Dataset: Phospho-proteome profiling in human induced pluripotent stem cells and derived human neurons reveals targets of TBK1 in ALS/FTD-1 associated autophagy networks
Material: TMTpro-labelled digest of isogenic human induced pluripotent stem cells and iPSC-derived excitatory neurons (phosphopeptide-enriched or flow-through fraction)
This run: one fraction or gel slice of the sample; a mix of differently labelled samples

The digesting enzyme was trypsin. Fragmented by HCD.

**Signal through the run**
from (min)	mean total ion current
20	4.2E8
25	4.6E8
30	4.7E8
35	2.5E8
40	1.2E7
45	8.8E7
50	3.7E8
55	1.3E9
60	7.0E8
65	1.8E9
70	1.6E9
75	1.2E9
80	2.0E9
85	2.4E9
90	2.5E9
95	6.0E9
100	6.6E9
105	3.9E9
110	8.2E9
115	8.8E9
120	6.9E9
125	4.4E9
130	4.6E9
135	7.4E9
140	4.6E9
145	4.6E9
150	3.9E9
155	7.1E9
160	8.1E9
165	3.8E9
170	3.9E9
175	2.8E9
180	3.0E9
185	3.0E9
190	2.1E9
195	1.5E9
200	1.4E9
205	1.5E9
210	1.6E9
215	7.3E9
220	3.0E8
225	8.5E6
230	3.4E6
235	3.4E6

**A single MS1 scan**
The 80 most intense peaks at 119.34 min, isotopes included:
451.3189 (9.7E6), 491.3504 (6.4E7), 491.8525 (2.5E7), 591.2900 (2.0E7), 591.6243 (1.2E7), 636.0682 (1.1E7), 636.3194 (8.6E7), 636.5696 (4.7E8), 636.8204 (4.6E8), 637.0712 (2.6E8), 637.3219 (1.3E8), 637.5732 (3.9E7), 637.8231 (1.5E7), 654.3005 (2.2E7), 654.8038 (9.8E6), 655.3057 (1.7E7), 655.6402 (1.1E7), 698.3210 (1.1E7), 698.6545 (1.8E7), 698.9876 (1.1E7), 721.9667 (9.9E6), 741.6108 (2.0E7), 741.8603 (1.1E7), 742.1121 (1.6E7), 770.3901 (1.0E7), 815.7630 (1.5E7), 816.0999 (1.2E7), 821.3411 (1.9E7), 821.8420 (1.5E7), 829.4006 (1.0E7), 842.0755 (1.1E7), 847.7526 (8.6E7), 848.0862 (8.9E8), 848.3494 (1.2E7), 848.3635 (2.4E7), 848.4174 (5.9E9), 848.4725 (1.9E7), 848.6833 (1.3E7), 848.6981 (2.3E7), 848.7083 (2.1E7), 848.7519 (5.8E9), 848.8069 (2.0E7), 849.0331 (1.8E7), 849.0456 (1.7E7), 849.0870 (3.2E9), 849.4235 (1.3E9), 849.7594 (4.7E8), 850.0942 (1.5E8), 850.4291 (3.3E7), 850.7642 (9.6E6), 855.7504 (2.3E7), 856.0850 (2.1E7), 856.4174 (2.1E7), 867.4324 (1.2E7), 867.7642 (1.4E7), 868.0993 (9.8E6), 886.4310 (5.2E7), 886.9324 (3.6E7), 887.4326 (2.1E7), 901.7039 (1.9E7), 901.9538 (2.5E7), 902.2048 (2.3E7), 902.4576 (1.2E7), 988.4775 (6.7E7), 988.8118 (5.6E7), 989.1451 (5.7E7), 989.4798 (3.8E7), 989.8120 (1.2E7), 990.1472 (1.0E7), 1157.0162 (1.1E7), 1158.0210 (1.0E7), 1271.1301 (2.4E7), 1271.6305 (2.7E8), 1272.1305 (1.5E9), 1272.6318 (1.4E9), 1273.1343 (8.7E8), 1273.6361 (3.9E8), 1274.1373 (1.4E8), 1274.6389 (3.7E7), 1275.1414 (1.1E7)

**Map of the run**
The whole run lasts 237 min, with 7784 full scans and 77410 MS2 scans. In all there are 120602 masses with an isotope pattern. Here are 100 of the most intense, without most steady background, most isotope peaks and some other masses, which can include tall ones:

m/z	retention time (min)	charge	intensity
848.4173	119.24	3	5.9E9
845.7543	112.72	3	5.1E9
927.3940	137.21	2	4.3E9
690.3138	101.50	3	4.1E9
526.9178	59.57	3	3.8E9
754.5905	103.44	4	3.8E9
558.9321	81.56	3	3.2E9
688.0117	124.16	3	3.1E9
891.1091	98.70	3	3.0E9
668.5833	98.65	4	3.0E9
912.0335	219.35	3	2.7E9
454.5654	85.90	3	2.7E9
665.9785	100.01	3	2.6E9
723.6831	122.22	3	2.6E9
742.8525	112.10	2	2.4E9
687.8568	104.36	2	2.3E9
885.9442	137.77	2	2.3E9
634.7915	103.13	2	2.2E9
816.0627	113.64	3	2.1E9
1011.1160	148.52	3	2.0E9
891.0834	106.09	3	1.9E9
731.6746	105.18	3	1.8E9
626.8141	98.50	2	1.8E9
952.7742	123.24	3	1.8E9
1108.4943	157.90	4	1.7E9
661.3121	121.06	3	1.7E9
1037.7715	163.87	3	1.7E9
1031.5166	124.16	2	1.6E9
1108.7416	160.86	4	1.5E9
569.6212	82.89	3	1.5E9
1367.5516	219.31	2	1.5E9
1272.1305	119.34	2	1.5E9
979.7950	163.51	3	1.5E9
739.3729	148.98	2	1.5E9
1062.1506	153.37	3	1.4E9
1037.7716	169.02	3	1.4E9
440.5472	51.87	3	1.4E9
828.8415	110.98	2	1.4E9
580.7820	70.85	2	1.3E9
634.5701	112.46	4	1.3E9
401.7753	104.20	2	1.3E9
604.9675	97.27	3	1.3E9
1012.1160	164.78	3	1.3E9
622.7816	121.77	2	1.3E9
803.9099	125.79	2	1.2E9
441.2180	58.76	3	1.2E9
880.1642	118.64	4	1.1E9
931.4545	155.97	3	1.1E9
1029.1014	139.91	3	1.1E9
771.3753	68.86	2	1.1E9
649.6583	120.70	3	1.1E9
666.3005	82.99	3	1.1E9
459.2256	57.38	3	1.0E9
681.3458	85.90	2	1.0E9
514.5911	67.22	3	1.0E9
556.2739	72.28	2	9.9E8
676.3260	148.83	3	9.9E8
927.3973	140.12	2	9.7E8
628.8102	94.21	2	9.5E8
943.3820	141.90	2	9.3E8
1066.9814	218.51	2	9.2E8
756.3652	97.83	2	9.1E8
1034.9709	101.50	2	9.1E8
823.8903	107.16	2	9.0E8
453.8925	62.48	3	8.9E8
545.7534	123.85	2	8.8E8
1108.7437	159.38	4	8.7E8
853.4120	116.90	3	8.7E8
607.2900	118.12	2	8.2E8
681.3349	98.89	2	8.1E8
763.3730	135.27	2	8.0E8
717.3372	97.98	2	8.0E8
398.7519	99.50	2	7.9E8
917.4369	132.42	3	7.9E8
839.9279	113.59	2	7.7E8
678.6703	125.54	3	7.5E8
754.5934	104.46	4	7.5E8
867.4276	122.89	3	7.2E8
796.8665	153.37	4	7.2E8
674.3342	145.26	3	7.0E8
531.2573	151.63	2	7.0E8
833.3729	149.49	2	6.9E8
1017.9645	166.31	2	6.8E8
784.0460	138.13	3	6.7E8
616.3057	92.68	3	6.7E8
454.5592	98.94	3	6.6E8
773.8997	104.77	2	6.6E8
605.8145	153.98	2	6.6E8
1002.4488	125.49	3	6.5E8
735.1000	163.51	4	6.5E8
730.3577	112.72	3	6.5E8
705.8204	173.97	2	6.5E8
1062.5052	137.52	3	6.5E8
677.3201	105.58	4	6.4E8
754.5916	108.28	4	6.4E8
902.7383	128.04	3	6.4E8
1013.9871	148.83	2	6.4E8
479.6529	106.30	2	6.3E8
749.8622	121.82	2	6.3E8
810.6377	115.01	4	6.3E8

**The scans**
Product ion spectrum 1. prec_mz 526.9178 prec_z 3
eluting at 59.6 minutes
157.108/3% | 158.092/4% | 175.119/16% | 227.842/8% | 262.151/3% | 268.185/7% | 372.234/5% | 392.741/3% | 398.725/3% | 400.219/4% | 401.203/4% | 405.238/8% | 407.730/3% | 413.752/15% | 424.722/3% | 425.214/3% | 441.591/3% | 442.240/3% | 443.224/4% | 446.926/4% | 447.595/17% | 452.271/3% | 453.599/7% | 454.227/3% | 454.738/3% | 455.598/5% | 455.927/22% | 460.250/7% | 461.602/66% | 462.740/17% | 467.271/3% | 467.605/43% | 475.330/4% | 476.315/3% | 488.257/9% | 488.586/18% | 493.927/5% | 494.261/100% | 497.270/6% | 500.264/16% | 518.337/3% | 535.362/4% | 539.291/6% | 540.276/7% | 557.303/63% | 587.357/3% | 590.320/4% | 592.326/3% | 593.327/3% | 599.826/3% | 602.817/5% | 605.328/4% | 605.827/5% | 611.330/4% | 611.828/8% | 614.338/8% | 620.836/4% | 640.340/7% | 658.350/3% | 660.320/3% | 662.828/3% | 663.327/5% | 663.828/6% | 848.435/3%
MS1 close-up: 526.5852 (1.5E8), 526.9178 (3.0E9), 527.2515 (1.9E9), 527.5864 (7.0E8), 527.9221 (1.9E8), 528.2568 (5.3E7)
Possible sequences:
#1 (+304.21)-GRS(+79.97)RT(+79.97)PPTSR 90%
Identified fragments: 157.108: y1-H2O | 158.092: y1-NH3 | 175.119: y1 | 262.151: y2 | 372.234: b4-H3PO4++ | 398.725: y7-H3PO4++ | 442.240: y4-H2O | 443.224: y4-NH3 | 460.250: y4 | 462.740: b5-H3PO4++ | 494.261: precursor-H3PO4+++ | 518.337: b2 | 539.291: y5-H2O | 540.276: y5-NH3 | 557.303: y5 | 587.357: b3-H3PO4 | 640.340: y6-H3PO4

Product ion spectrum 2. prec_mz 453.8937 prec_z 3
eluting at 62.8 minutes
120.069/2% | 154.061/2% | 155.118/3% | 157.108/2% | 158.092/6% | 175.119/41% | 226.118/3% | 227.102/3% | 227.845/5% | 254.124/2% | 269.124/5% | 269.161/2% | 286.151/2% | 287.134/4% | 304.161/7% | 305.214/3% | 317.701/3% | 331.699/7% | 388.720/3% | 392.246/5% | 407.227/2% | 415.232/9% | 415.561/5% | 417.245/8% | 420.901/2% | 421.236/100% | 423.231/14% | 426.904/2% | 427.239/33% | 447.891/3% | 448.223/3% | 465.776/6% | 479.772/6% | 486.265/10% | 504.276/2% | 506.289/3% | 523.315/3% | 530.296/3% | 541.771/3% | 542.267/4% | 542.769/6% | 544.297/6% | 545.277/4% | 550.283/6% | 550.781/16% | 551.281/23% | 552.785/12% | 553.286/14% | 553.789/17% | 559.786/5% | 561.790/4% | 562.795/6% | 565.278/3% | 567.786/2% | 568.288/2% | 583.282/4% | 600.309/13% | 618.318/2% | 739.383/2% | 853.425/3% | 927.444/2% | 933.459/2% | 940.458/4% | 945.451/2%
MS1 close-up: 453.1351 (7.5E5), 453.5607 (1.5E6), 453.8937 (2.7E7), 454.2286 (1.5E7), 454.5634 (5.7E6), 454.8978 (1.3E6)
Possible sequences:
#1 (+304.21)-SNRNS(+79.97)IER 99%
Identified fragments: 157.108: y1-H2O | 158.092: y1-NH3 | 175.119: y1 | 286.151: y2-H2O | 287.134: y2-NH3 | 304.161: y2 | 305.214: whole tag | 331.699: b3++ | 388.720: b4++ | 392.246: b1 | 417.245: y3 | 421.236: precursor-H3PO4+++ | 423.231: b5-H3PO4++ | 447.891: precursor-H2O+++ | 448.223: precursor-NH3+++ | 479.772: b6-H3PO4++ | 486.265: y4-H3PO4 | 506.289: b2 | 544.297: b7-H3PO4++ | 600.309: y5-H3PO4

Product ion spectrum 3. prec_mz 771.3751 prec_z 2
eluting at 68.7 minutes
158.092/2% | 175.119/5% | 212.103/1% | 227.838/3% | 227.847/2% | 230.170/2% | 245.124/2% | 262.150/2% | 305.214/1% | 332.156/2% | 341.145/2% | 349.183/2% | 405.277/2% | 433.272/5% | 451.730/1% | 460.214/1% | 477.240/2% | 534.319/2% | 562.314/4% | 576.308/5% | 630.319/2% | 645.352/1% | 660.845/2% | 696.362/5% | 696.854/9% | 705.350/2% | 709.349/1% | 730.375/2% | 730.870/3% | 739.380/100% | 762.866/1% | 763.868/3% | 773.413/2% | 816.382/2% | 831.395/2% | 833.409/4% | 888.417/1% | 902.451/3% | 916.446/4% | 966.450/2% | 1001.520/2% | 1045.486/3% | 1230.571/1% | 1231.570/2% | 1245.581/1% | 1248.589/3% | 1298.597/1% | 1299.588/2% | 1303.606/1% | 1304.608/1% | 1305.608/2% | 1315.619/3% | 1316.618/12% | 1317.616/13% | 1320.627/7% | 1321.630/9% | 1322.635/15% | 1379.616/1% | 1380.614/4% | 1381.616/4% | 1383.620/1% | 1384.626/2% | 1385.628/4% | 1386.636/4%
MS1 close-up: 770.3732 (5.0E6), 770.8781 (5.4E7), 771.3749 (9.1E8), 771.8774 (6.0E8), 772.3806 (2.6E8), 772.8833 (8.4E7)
Possible sequences:
#1 (+304.21)-QEM(+15.99)QEVQSSR 90%
Identified fragments: 158.092: y1-NH3 | 175.119: y1 | 245.124: y2-NH3 | 262.150: y2 | 305.214: whole tag | 332.156: y3-NH3 | 349.183: y3 | 405.277: a1 | 433.272: b1 | 460.214: y4-NH3 | 477.240: y4 | 534.319: a2 | 562.314: b2 | 576.308: y5 | 645.352: b3-CH4SO | 705.350: y6 | 709.349: b3 | 739.380: precursor-CH4SO++ | 762.866: precursor-NH3++ | 773.413: b4-CH4SO | 816.382: y7-NH3 | 833.409: y7 | 902.451: b5-CH4SO | 916.446: y8-CH4SO | 966.450: b5 | 1001.520: b6-CH4SO | 1045.486: y9-CH4SO

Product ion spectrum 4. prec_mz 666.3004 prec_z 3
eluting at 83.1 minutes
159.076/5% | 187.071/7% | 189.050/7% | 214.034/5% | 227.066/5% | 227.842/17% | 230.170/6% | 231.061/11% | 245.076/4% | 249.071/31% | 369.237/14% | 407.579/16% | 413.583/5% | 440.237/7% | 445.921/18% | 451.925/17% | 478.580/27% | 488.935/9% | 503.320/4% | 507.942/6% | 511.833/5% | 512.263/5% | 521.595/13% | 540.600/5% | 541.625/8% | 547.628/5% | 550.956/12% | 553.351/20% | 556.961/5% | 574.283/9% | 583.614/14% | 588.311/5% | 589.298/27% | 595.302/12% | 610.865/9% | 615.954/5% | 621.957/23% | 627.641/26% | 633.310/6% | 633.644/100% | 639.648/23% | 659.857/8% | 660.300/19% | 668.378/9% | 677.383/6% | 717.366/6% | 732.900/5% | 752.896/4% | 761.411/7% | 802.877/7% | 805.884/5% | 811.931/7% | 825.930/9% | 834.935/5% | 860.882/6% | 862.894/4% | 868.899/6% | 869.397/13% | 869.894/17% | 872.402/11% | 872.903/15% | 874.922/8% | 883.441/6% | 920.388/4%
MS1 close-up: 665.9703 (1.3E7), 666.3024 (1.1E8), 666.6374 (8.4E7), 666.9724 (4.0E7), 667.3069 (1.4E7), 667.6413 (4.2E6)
Possible sequences:
#1 (+304.21)-K(+304.21)RET(+79.97)DDEGEDD 90%
Identified fragments: 231.061: y2-H2O | 249.071: y2 | 503.320: b3-NH3++ | 511.833: b3++ | 553.351: b4-H3PO4++ | 610.865: b5-H3PO4++ | 633.644: precursor-H3PO4+++ | 659.857: b5++ | 660.300: precursor-H2O+++ | 668.378: b6-H3PO4++ | 717.366: b6++ | 732.900: b7-H3PO4++ | 761.411: b8-H3PO4++ | 825.930: b9-H3PO4++ | 874.922: b9++ | 883.441: b10-H3PO4++

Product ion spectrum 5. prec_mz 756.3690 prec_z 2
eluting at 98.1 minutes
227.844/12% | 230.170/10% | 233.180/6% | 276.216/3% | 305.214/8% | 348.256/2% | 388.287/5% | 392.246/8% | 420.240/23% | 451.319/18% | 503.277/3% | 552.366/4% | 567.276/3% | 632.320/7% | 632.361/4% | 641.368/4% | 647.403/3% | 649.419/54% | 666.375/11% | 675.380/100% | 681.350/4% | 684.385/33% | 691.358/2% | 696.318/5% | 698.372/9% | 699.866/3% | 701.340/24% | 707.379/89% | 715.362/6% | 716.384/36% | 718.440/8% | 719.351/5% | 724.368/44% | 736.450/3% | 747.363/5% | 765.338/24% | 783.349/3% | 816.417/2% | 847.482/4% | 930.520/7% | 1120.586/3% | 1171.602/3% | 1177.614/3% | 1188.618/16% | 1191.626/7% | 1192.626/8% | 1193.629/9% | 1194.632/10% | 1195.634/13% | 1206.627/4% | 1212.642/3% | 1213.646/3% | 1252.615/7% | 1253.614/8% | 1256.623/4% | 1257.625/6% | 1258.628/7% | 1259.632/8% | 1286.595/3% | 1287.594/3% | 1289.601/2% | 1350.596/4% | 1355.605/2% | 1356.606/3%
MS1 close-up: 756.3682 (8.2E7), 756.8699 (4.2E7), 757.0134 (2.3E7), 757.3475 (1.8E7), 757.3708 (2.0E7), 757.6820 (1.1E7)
Possible sequences:
#1 (+304.21)-DM(+15.99)ES(+79.97)PTK(+304.21) 99%
Identified fragments: 305.214: whole tag | 392.246: a1 | 420.240: b1 | 451.319: y1 | 503.277: b2-CH4SO | 552.366: y2 | 567.276: b2 | 632.320: b3-CH4SO | 649.419: y3 | 696.318: b3 | 707.379: precursor-H3PO4++ | 718.440: y4-H3PO4 | 724.368: precursor-CH4SO++ | 747.363: precursor-H2O++ | 765.338: b4-H3PO4 | 816.417: y4 | 847.482: y5-H3PO4

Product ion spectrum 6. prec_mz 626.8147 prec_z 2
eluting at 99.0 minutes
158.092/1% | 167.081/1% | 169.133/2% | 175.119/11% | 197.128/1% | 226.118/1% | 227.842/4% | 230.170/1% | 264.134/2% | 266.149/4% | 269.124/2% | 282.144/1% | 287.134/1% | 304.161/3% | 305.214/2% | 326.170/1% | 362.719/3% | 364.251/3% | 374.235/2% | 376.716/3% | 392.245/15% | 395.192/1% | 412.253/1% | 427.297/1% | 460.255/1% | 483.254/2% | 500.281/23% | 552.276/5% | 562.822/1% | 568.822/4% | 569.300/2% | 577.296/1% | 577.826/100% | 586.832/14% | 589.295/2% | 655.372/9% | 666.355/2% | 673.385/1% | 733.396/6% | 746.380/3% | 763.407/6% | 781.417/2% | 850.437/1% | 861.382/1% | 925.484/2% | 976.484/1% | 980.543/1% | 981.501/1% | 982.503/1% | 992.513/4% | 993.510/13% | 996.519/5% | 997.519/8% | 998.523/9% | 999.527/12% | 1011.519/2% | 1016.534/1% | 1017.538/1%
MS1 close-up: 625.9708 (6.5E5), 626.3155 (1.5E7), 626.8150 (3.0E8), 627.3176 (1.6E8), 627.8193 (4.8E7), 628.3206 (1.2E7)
Possible sequences:
#1 (+304.21)-SPPS(+79.97)PVER 99%
Identified fragments: 158.092: y1-NH3 | 169.133: int. PV-CO | 175.119: y1 | 197.128: int. PV | 287.134: y2-NH3 | 304.161: y2 | 305.214: whole tag | 326.170: int. PVE | 364.251: a1 | 392.245: b1 | 483.254: y4-NH3 | 500.281: y4 | 569.300: y5-H3PO4 | 577.826: precursor-H3PO4++ | 655.372: b4-H3PO4 | 666.355: y6-H3PO4 | 763.407: y7-H3PO4 | 861.382: y7 | 980.543: b7-H3PO4

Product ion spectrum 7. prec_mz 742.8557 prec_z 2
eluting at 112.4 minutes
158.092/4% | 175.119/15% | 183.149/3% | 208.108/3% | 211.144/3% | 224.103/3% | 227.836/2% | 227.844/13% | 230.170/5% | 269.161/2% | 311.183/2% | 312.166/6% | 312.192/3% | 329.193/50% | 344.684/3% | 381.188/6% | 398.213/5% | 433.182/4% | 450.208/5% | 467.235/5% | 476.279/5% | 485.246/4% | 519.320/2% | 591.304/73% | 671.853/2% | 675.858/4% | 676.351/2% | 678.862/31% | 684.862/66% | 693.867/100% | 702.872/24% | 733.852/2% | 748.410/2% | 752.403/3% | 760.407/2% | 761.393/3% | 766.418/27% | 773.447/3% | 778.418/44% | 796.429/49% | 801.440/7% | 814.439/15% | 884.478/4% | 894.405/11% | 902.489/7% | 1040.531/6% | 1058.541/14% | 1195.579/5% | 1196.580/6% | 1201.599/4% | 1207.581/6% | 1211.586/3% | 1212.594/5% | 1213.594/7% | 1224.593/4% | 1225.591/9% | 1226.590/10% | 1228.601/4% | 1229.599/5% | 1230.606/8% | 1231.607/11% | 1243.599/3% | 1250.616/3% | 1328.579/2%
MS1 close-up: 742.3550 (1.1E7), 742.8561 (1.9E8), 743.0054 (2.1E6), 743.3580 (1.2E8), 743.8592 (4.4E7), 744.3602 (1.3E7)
Possible sequences:
#1 (+304.21)-GNDPLTSS(+79.97)PGR 98%
Identified fragments: 158.092: y1-NH3 | 175.119: y1 | 183.149: int. PL-CO | 211.144: int. PL | 311.183: y3-H2O | 312.166: y3-NH3 | 312.192: int. PLT | 329.193: y3 | 398.213: y4-H3PO4 | 476.279: b2 | 485.246: y5-H3PO4 | 591.304: b3 | 693.867: precursor-H3PO4++ | 733.852: precursor-H2O++ | 773.447: a5 | 796.429: y8-H3PO4 | 801.440: b5 | 884.478: b6-H2O | 894.405: y8 | 902.489: b6 | 1058.541: b8-H3PO4

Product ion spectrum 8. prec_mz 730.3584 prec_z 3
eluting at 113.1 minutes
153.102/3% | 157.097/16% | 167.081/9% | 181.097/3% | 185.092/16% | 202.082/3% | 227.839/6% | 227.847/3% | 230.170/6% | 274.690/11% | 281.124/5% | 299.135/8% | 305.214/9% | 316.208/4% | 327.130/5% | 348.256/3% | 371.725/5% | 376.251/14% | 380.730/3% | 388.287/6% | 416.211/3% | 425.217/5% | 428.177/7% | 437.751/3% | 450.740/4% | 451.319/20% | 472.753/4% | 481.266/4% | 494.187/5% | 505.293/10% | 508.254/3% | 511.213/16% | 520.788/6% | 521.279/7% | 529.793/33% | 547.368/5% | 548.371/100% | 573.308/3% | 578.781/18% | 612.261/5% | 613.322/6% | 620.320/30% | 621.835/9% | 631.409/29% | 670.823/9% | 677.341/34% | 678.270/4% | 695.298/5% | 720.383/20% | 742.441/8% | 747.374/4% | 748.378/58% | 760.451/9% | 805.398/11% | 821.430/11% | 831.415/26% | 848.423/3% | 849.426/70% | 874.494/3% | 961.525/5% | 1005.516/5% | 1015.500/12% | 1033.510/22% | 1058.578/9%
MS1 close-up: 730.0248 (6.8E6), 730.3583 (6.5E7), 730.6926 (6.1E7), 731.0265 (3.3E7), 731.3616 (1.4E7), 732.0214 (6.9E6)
Possible sequences:
#1 (+304.21)-AEDGATPSPSNET(+79.97)PK(+304.21) 99%
Identified fragments: 157.097: int. PS-CO | 167.081: int. PS-H2O | 185.092: int. PS | 202.082: int. SN | 274.690: y2++ | 281.124: int. PSN-H2O | 299.135: int. PSN | 305.214: whole tag | 316.208: y3-H3PO4++ | 348.256: a1 | 376.251: b1 | 380.730: y4-H3PO4++ | 428.177: int. PSNE | 437.751: y5-H3PO4++ | 451.319: y1 | 481.266: y6-H3PO4++ | 505.293: b2 | 529.793: y7-H3PO4++ | 548.371: y2 | 573.308: y8-H3PO4++ | 578.781: y7++ | 612.261: int. PSPSNE | 620.320: b3 | 621.835: y9-H3PO4++ | 631.409: y3-H3PO4 | 670.823: y9++ | 677.341: b4 | 720.383: a5 | 748.378: b5 | 760.451: y4-H3PO4 | 821.430: a6 | 831.415: b6-H2O | 849.426: b6 | 874.494: y5-H3PO4 | 961.525: y6-H3PO4 | 1005.516: a8 | 1015.500: b8-H2O | 1033.510: b8 | 1058.578: y7-H3PO4

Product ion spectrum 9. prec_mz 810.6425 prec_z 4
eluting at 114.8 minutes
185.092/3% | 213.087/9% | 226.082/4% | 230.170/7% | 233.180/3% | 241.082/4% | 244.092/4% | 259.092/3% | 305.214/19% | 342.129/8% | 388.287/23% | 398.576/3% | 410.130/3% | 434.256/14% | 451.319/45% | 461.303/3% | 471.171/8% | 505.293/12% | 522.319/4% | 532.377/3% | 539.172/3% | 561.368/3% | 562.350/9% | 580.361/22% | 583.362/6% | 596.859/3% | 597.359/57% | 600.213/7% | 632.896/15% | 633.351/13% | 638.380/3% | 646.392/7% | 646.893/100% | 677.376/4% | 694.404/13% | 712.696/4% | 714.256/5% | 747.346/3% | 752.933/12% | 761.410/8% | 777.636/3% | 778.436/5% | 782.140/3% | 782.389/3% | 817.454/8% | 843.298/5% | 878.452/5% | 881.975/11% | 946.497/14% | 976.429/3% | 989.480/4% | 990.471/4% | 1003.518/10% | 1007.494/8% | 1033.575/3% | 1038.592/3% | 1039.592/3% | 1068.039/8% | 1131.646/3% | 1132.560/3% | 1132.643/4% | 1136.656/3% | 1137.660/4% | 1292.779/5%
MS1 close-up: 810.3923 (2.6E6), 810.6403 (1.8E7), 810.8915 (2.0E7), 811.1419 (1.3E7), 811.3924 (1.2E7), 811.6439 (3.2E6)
Possible sequences:
#1 (+304.21)-EAQQK(+304.21)VPDEEENEES(+79.97)DNEK(+304.21) 99%
Identified fragments: 185.092: int. PD-CO | 213.087: int. PD | 226.082: int. EN-H2O | 241.082: int. EE-H2O | 244.092: int. EN | 259.092: int. EE | 305.214: whole tag | 342.129: int. PDE | 434.256: b1 | 451.319: y1 | 471.171: int. PDEE | 505.293: b2 | 532.377: int. K(+304.21)V | 561.368: int. QK(+304.21) | 562.350: y2-H2O | 580.361: y2 | 597.359: b5++ | 600.213: int. PDEEE | 633.351: b3 | 638.380: b6-NH3++ | 646.893: b6++ | 677.376: y3-NH3 | 694.404: y3 | 714.256: int. PDEEEN | 752.933: b8++ | 761.410: b4 | 817.454: b9++ | 878.452: y5-H3PO4 | 881.975: b10++ | 946.497: b11++ | 976.429: y5 | 1003.518: b12++ | 1007.494: y6-H3PO4 | 1068.039: b13++ | 1132.560: b14++ | 1292.779: b6

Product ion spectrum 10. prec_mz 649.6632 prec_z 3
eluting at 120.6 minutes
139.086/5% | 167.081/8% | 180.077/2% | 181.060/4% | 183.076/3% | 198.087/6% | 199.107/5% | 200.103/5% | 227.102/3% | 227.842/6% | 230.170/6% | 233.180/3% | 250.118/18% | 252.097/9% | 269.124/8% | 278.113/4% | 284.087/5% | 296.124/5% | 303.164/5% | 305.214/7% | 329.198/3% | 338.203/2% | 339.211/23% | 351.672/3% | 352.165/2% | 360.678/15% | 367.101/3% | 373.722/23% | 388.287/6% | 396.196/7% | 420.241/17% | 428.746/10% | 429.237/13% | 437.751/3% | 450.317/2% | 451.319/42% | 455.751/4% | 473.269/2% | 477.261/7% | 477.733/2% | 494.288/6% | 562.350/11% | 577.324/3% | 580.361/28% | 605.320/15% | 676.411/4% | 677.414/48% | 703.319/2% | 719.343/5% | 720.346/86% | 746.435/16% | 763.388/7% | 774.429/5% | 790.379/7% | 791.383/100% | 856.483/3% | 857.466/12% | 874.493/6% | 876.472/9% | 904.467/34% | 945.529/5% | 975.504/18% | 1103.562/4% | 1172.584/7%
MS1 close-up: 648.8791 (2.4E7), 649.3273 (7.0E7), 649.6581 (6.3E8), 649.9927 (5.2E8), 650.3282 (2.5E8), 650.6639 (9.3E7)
Possible sequences:
#1 (+304.21)-DGQDAIAQS(+79.97)PEK(+304.21) 99%
Identified fragments: 199.107: int. PE-CO | 200.103: int. AQ | 227.102: int. PE | 305.214: whole tag | 339.211: y3++ | 367.101: int. AQS(+79.97) | 373.722: y4-H3PO4++ | 420.241: b1 | 437.751: y5-H3PO4++ | 451.319: y1 | 473.269: y6-H3PO4++ | 477.261: b2 | 477.733: y5-H2O++ | 562.350: y2-H2O | 577.324: a3 | 580.361: y2 | 605.320: b3 | 677.414: y3 | 703.319: b4-NH3 | 720.346: b4 | 746.435: y4-H3PO4 | 763.388: a5 | 791.383: b5 | 874.493: y5-H3PO4 | 876.472: a6 | 904.467: b6 | 945.529: y6-H3PO4 | 975.504: b7 | 1103.562: b8 | 1172.584: b9-H3PO4

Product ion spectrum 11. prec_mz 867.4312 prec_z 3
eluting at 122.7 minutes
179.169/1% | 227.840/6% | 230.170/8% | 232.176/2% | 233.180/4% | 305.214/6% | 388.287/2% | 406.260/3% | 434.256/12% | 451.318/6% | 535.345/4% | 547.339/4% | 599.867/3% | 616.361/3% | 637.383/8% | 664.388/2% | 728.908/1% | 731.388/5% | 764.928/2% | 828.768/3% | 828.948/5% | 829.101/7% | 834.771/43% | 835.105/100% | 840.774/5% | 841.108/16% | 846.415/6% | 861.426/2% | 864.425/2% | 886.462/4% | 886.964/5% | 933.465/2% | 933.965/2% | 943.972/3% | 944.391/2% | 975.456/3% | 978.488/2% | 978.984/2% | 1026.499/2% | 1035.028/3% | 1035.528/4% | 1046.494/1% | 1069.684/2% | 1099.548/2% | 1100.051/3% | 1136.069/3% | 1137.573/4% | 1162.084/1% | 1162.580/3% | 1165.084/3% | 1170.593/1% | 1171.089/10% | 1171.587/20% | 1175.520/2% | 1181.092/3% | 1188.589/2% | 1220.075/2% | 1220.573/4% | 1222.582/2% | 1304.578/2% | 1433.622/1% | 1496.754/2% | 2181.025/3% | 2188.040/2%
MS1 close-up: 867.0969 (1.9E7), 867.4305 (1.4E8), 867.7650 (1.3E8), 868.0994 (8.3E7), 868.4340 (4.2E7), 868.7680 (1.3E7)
Possible sequences:
#1 (+304.21)-EIS(+79.97)DDEAEEEK(+304.21)GEK(+304.21) 99%
Identified fragments: 305.214: whole tag | 406.260: a1 | 434.256: b1 | 451.318: y1 | 535.345: y4++ | 547.339: b2 | 599.867: y5++ | 616.361: b3-H3PO4 | 637.383: y3 | 664.388: y6++ | 728.908: y7++ | 731.388: b4-H3PO4 | 828.948: y9++ | 834.771: precursor-H3PO4+++ | 835.105: precursor-H3PO4+++ isotope | 846.415: b5-H3PO4 | 861.426: precursor-H2O+++ | 886.462: y10++ | 886.964: y10++ isotope | 933.465: b11-H3PO4++ | 933.965: b11-H3PO4++ isotope | 943.972: y11++ | 944.391: b5 | 975.456: b6-H3PO4 | 978.488: y12-H3PO4++ | 978.984: y12-H3PO4++ isotope | 1026.499: b13-H3PO4++ | 1035.028: y13-H3PO4++ | 1035.528: y13-H3PO4++ isotope | 1046.494: b7-H3PO4 | 1069.684: y4 | 1304.578: b9-H3PO4 | 1433.622: b10-H3PO4

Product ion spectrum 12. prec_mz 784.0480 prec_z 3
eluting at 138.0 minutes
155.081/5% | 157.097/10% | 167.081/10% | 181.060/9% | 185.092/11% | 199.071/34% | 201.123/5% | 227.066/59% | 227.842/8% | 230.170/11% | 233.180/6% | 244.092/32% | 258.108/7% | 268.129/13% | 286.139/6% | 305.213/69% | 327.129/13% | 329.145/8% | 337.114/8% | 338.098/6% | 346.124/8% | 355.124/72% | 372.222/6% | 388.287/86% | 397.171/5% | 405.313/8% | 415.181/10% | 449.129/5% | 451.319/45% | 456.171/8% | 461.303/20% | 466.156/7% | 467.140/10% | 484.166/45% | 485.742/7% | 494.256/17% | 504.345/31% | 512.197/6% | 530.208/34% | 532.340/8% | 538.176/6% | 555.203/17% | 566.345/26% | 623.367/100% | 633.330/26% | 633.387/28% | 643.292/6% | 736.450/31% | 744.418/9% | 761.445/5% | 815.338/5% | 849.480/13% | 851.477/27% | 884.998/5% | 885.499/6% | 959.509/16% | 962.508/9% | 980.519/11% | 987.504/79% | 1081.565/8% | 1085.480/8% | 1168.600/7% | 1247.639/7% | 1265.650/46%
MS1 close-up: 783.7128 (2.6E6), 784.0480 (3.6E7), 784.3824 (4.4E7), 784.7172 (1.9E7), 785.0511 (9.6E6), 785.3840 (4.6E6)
Possible sequences:
#1 (+42.01)-S(+79.97)DQEAK(+304.21)PSTEDLGDK(+304.21) 99%
Identified fragments: 157.097: int. PS-CO | 167.081: int. PS-H2O | 185.092: int. PS | 227.066: b2-H3PO4 | 244.092: int. DQ | 258.108: int. QE | 268.129: int. PST-H2O | 286.139: int. PST | 305.213: whole tag | 329.145: int. QEA | 346.124: int. TED | 355.124: b3-H3PO4 | 415.181: int. PSTE | 451.319: y1 | 484.166: b4-H3PO4 | 494.256: b6-H3PO4++ | 504.345: int. AK(+304.21) | 530.208: int. PSTED | 555.203: b5-H3PO4 | 566.345: y2 | 623.367: y3 | 633.330: y9++ | 633.387: int. EAK(+304.21) | 643.292: int. PSTEDL | 736.450: y4 | 761.445: int. QEAK(+304.21) | 849.480: y10++ | 851.477: y5 | 884.998: y11++ | 885.499: y11++ isotope | 962.508: y6-H2O | 980.519: y6 | 987.504: b6-H3PO4 | 1081.565: y7 | 1085.480: b6 | 1168.600: y8 | 1247.639: y9-H2O | 1265.650: y9

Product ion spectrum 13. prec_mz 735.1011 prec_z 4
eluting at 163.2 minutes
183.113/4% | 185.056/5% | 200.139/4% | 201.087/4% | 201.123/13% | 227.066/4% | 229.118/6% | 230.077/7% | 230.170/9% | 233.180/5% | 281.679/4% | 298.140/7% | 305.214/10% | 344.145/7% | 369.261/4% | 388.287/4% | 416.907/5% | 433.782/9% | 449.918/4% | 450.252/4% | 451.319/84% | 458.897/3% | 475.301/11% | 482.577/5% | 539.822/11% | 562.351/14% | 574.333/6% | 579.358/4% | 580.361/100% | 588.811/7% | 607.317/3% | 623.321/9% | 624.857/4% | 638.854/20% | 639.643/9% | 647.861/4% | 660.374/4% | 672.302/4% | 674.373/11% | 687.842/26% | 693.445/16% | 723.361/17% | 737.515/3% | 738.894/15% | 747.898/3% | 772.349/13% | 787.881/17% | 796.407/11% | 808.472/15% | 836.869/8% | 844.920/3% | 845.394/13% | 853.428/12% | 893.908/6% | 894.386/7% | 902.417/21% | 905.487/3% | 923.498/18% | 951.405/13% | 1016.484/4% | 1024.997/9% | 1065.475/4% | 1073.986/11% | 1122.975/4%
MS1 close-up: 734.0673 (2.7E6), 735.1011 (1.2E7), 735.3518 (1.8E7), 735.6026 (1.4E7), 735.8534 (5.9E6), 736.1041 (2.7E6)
Possible sequences:
#1 (+304.21)-K(+304.21)ET(+79.97)ES(+79.97)EAEDNLDDLEK(+304.21) 99%
Identified fragments: 201.087: int. EA | 201.123: int. LD-CO | 229.118: int. LD | 230.077: int. DN | 281.679: y2-H2O++ | 305.214: whole tag | 344.145: int. LDD | 369.261: b1++ | 433.782: b2++ | 451.319: y1 | 475.301: b3-H3PO4++ | 539.822: b4-H3PO4++ | 562.351: y2-H2O | 580.361: y2 | 588.811: b4++ | 623.321: b5-H3PO4++ | 687.842: b6-H3PO4++ | 693.445: y3 | 723.361: b7-H3PO4++ | 737.515: b1 | 772.349: b7++ | 787.881: b8-H3PO4++ | 808.472: y4 | 836.869: b8++ | 845.394: b9-H3PO4++ | 894.386: b9++ | 902.417: b10-H3PO4++ | 905.487: y5-H2O | 923.498: y5 | 951.405: b10++ | 1073.986: b13-H3PO4++ | 1122.975: b13++

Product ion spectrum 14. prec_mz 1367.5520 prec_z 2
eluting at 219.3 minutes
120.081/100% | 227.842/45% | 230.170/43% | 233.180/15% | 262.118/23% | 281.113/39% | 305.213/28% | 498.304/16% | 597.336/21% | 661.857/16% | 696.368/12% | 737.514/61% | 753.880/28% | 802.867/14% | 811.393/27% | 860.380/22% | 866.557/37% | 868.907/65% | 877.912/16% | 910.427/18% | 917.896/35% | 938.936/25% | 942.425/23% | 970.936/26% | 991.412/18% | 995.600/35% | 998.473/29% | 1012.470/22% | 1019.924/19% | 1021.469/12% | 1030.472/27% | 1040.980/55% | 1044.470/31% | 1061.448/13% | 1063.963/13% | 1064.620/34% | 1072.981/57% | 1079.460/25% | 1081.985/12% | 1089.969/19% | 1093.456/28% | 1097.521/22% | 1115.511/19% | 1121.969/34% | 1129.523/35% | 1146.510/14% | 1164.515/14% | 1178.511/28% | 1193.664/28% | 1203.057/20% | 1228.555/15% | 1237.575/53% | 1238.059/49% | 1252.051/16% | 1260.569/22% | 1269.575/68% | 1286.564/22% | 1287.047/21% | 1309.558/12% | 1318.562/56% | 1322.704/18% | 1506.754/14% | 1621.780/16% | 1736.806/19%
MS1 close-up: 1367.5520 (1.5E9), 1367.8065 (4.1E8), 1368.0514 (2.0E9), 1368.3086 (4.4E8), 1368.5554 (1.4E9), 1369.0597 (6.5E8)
Possible sequences:
#1 (+304.21)-K(+304.21)EES(+79.97)EES(+79.97)DDDM(+15.99)GFGLFD 99%
Identified fragments: 120.081: imm. F | 262.118: int. GFG | 281.113: y2 | 305.213: whole tag | 737.514: b1 | 802.867: b8-H3PO4++ | 860.380: b9-H3PO4++ | 866.557: b2 | 917.896: b10-H3PO4++ | 991.412: b11-H3PO4++ | 995.600: b3 | 1019.924: b12-H3PO4++ | 1064.620: b4-H3PO4 | 1093.456: b13-H3PO4++ | 1121.969: b14-H3PO4++ | 1178.511: b15-H3PO4++ | 1193.664: b5-H3PO4 | 1252.051: b16-H3PO4++ | 1318.562: precursor-H3PO4++ | 1322.704: b6-H3PO4

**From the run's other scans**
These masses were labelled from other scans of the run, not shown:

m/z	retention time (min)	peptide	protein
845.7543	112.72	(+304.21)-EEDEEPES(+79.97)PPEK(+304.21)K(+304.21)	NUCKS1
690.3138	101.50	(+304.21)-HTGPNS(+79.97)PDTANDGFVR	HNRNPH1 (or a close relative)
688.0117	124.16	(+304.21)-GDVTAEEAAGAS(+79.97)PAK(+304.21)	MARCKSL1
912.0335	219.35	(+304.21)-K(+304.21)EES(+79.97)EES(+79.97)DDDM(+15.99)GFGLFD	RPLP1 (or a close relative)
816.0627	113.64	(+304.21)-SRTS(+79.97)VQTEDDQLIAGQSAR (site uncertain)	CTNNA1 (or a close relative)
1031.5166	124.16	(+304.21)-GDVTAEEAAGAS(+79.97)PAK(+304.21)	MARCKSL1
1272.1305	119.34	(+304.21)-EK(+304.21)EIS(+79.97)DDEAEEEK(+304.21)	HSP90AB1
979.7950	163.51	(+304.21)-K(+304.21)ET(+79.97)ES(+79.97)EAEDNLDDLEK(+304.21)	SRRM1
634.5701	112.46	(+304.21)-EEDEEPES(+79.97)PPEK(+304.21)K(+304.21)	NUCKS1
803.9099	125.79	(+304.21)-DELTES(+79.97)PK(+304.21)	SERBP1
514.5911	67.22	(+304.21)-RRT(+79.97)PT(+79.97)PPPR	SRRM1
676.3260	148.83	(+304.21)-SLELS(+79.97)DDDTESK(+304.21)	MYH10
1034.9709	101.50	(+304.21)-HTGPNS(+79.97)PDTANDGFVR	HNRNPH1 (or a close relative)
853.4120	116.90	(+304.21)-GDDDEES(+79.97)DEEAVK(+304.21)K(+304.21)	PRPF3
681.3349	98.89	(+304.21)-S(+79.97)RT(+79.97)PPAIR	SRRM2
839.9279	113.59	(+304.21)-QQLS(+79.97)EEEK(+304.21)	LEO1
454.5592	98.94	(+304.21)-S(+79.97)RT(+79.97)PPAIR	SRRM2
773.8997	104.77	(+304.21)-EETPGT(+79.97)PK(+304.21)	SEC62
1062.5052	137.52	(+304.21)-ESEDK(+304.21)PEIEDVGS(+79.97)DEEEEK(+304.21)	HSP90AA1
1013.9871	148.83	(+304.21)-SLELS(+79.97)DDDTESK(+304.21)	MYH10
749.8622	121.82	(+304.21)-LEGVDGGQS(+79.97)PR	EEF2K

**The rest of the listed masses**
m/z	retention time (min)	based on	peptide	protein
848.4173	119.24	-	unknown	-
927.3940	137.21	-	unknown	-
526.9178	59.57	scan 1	(+304.21)-GRS(+79.97)RT(+79.97)PPTSR	SRRM2
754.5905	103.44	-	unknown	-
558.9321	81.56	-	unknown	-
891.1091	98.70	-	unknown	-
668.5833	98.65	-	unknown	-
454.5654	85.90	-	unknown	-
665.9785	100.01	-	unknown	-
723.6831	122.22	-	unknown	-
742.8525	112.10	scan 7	(+304.21)-GNDPLTSS(+79.97)PGR	MCM2
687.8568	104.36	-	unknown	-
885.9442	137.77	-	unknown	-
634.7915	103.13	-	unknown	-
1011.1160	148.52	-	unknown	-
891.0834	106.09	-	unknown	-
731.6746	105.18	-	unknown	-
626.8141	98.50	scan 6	(+304.21)-SPPS(+79.97)PVER	AKAP12
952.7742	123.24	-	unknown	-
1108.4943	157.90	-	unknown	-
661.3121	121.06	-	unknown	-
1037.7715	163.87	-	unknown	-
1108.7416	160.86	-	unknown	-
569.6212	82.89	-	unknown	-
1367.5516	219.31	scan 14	(+304.21)-K(+304.21)EES(+79.97)EES(+79.97)DDDM(+15.99)GFGLFD	RPLP1 (or a close relative)
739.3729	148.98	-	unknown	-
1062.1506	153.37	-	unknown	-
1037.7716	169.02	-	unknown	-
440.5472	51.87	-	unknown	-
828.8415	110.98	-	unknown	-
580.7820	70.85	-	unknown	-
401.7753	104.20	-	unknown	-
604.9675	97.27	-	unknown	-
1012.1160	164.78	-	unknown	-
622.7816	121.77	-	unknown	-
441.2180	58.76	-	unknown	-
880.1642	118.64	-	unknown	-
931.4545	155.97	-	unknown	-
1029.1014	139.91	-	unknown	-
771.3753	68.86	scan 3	(+304.21)-QEM(+15.99)QEVQSSR	HNRNPA2B1
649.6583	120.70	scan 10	(+304.21)-DGQDAIAQS(+79.97)PEK(+304.21)	SLTM
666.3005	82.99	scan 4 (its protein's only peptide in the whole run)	(+304.21)-K(+304.21)RET(+79.97)DDEGEDD	ANP32B (rests on one peptide)
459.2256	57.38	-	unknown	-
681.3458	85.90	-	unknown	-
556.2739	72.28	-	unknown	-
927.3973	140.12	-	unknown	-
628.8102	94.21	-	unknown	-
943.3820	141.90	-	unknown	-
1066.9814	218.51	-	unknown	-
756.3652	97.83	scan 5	(+304.21)-DM(+15.99)ES(+79.97)PTK(+304.21)	MAP4
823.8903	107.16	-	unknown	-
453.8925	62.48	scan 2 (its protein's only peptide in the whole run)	(+304.21)-SNRNS(+79.97)IER	PNISR (rests on one peptide)
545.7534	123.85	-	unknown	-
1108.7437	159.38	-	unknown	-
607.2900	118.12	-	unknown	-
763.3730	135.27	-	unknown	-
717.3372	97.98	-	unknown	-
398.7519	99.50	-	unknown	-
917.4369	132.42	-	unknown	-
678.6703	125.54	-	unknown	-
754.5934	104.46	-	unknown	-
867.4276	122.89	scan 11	(+304.21)-EIS(+79.97)DDEAEEEK(+304.21)GEK(+304.21)	HSP90AB1 (or a close relative)
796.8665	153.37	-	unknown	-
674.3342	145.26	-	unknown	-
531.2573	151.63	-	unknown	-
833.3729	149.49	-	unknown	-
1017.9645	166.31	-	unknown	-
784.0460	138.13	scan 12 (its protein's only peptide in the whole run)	(+42.01)-S(+79.97)DQEAK(+304.21)PSTEDLGDK(+304.21)	SUMO1 (rests on one peptide)
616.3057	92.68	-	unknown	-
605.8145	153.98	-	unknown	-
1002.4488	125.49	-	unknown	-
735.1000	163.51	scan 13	(+304.21)-K(+304.21)ET(+79.97)ES(+79.97)EAEDNLDDLEK(+304.21)	SRRM1
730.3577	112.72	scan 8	(+304.21)-AEDGATPSPSNET(+79.97)PK(+304.21)	MARCKS
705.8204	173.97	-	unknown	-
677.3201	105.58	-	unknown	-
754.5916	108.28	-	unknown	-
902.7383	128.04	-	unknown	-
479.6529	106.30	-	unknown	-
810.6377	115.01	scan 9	(+304.21)-EAQQK(+304.21)VPDEEENEES(+79.97)DNEK(+304.21)	TOP2A

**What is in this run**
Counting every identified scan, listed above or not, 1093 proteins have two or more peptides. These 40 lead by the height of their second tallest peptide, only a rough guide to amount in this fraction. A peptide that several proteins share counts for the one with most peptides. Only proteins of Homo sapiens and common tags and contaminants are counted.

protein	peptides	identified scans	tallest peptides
Serine/arginine repetitive matrix protein 1 (SRRM1, Q8IYB3)	28	88	1.5E9 1.0E9 2.3E8
Heat shock protein HSP 90-beta (HSP90AB1, P08238)	20	56	1.5E9 7.2E8 1.9E8
Serine/arginine repetitive matrix protein 2 (SRRM2, Q9UQ35)	57	150	3.8E9 6.6E8 5.3E8
Nuclear ubiquitous casein and cyclin-dependent kinase substrate 1 (NUCKS1, Q9H1E3)	14	46	5.1E9 5.0E8 2.5E7
DNA topoisomerase 2-alpha (TOP2A, P11388)	14	47	6.3E8 4.9E8 4.4E8
Glyceraldehyde-3-phosphate dehydrogenase (GAPDH, P04406)	8	27	5.9E8 4.8E8 1.3E8
Heat shock protein HSP 90-alpha (HSP90AA1, P07900)	11	29	6.5E8 4.6E8 1.8E8
DNA replication licensing factor MCM2 (MCM2, P49736)	8	27	2.4E9 4.1E8 1.3E8
RNA polymerase-associated protein LEO1 (LEO1, Q8WVC0)	7	15	7.7E8 3.6E8 2.2E8
Ubiquitin-associated protein 2-like (UBAP2L, Q14157)	5	22	4.4E8 2.9E8 8.9E6
DNA ligase 1 (LIG1, P18858)	7	32	4.6E8 2.7E8 3.3E7
Nuclear autoantigenic sperm protein (NASP, P49321)	11	54	4.7E8 2.6E8 1.6E8
Isoform LCRMP-4 of Dihydropyrimidinase-related protein 3 (DPYSL3, Q14195-2)	8	16	2.2E8 2.2E8 1.7E8
Elongation factor 2 (EEF2, P13639)	8	17	4.0E8 2.0E8 4.5E6
Protein IWS1 homolog (IWS1, Q96ST2)	13	49	2.0E8 1.6E8 4.7E7
DNA (cytosine-5)-methyltransferase 3B (DNMT3B, Q9UBC3)	17	41	2.0E8 1.2E8 8.7E7
Alpha-enolase (ENO1, P06733)	6	15	3.7E8 1.2E8 7.9E7
PC4 and SFRS1-interacting protein (PSIP1, O75475)	12	31	3.1E8 1.1E8 5.3E7
Heterogeneous nuclear ribonucleoproteins A2/B1 (HNRNPA2B1, P22626)	10	19	1.1E9 1.1E8 2.4E7
Acetyl-CoA acetyltransferase, cytosolic (ACAT2, Q9BWD1)	3	6	1.5E8 1.1E8 1.3E6
Ras GTPase-activating protein-binding protein 1 (G3BP1, Q13283)	5	24	2.8E8 1.0E8 5.1E6
Serine protease 1 (PRSS1, P00760, Bos taurus), a common contaminant	12	18	3.4E8 1.0E8 2.6E7
Calnexin (CANX, P27824)	5	14	3.9E8 9.8E7 8.0E7
Zinc finger Ran-binding domain-containing protein 2 (ZRANB2, O95218)	7	25	2.4E8 9.6E7 8.4E7
Nucleolar RNA helicase 2 (DDX21, Q9NR30)	3	15	3.7E8 9.5E7 2.5E7
Myristoylated alanine-rich C-kinase substrate (MARCKS, P29966)	8	36	6.5E8 9.2E7 1.1E7
Microtubule-associated protein 1B (MAP1B, P46821)	11	44	1.5E8 8.8E7 5.5E7
Coiled-coil domain-containing protein 86 (CCDC86, Q9H6F5)	8	19	2.1E8 8.8E7 2.3E7
14-3-3 protein epsilon (YWHAE, P62258)	5	17	2.1E8 8.7E7 1.2E7
182 kDa tankyrase-1-binding protein (TNKS1BP1, Q9C0C2)	11	25	1.4E8 8.6E7 5.8E6
Torsin-1A-interacting protein 1 (TOR1AIP1, Q5JTV8)	3	7	1.1E8 8.5E7 2.8E6
Splicing factor, proline- and glutamine-rich (SFPQ, P23246)	5	6	3.3E8 8.0E7 5.6E6
Lupus La protein (SSB, P05455)	2	10	7.6E7 6.4E7
Arginine-glutamic acid dipeptide repeats protein (RERE, Q9P2R6)	6	11	1.8E8 6.1E7 4.8E6
Chromosome alignment-maintaining phosphoprotein 1 (CHAMP1, Q96JM3)	6	26	9.6E7 5.8E7 1.1E7
Metastasis-associated protein MTA3 (MTA3, Q9BTC8)	2	5	1.7E8 5.8E7
Nucleophosmin (NPM1, P06748)	9	21	3.9E8 5.7E7 3.8E6
17S U2 SnRNP complex component HTATSF1 (HTATSF1, O43719)	14	42	1.1E8 5.6E7 3.4E7
DNA excision repair protein ERCC-6-like (ERCC6L, Q2NKX8)	3	10	6.4E7 5.5E7 1.9E7
Catenin alpha-1 (CTNNA1, P35221)	6	20	2.1E9 5.4E7 1.1E7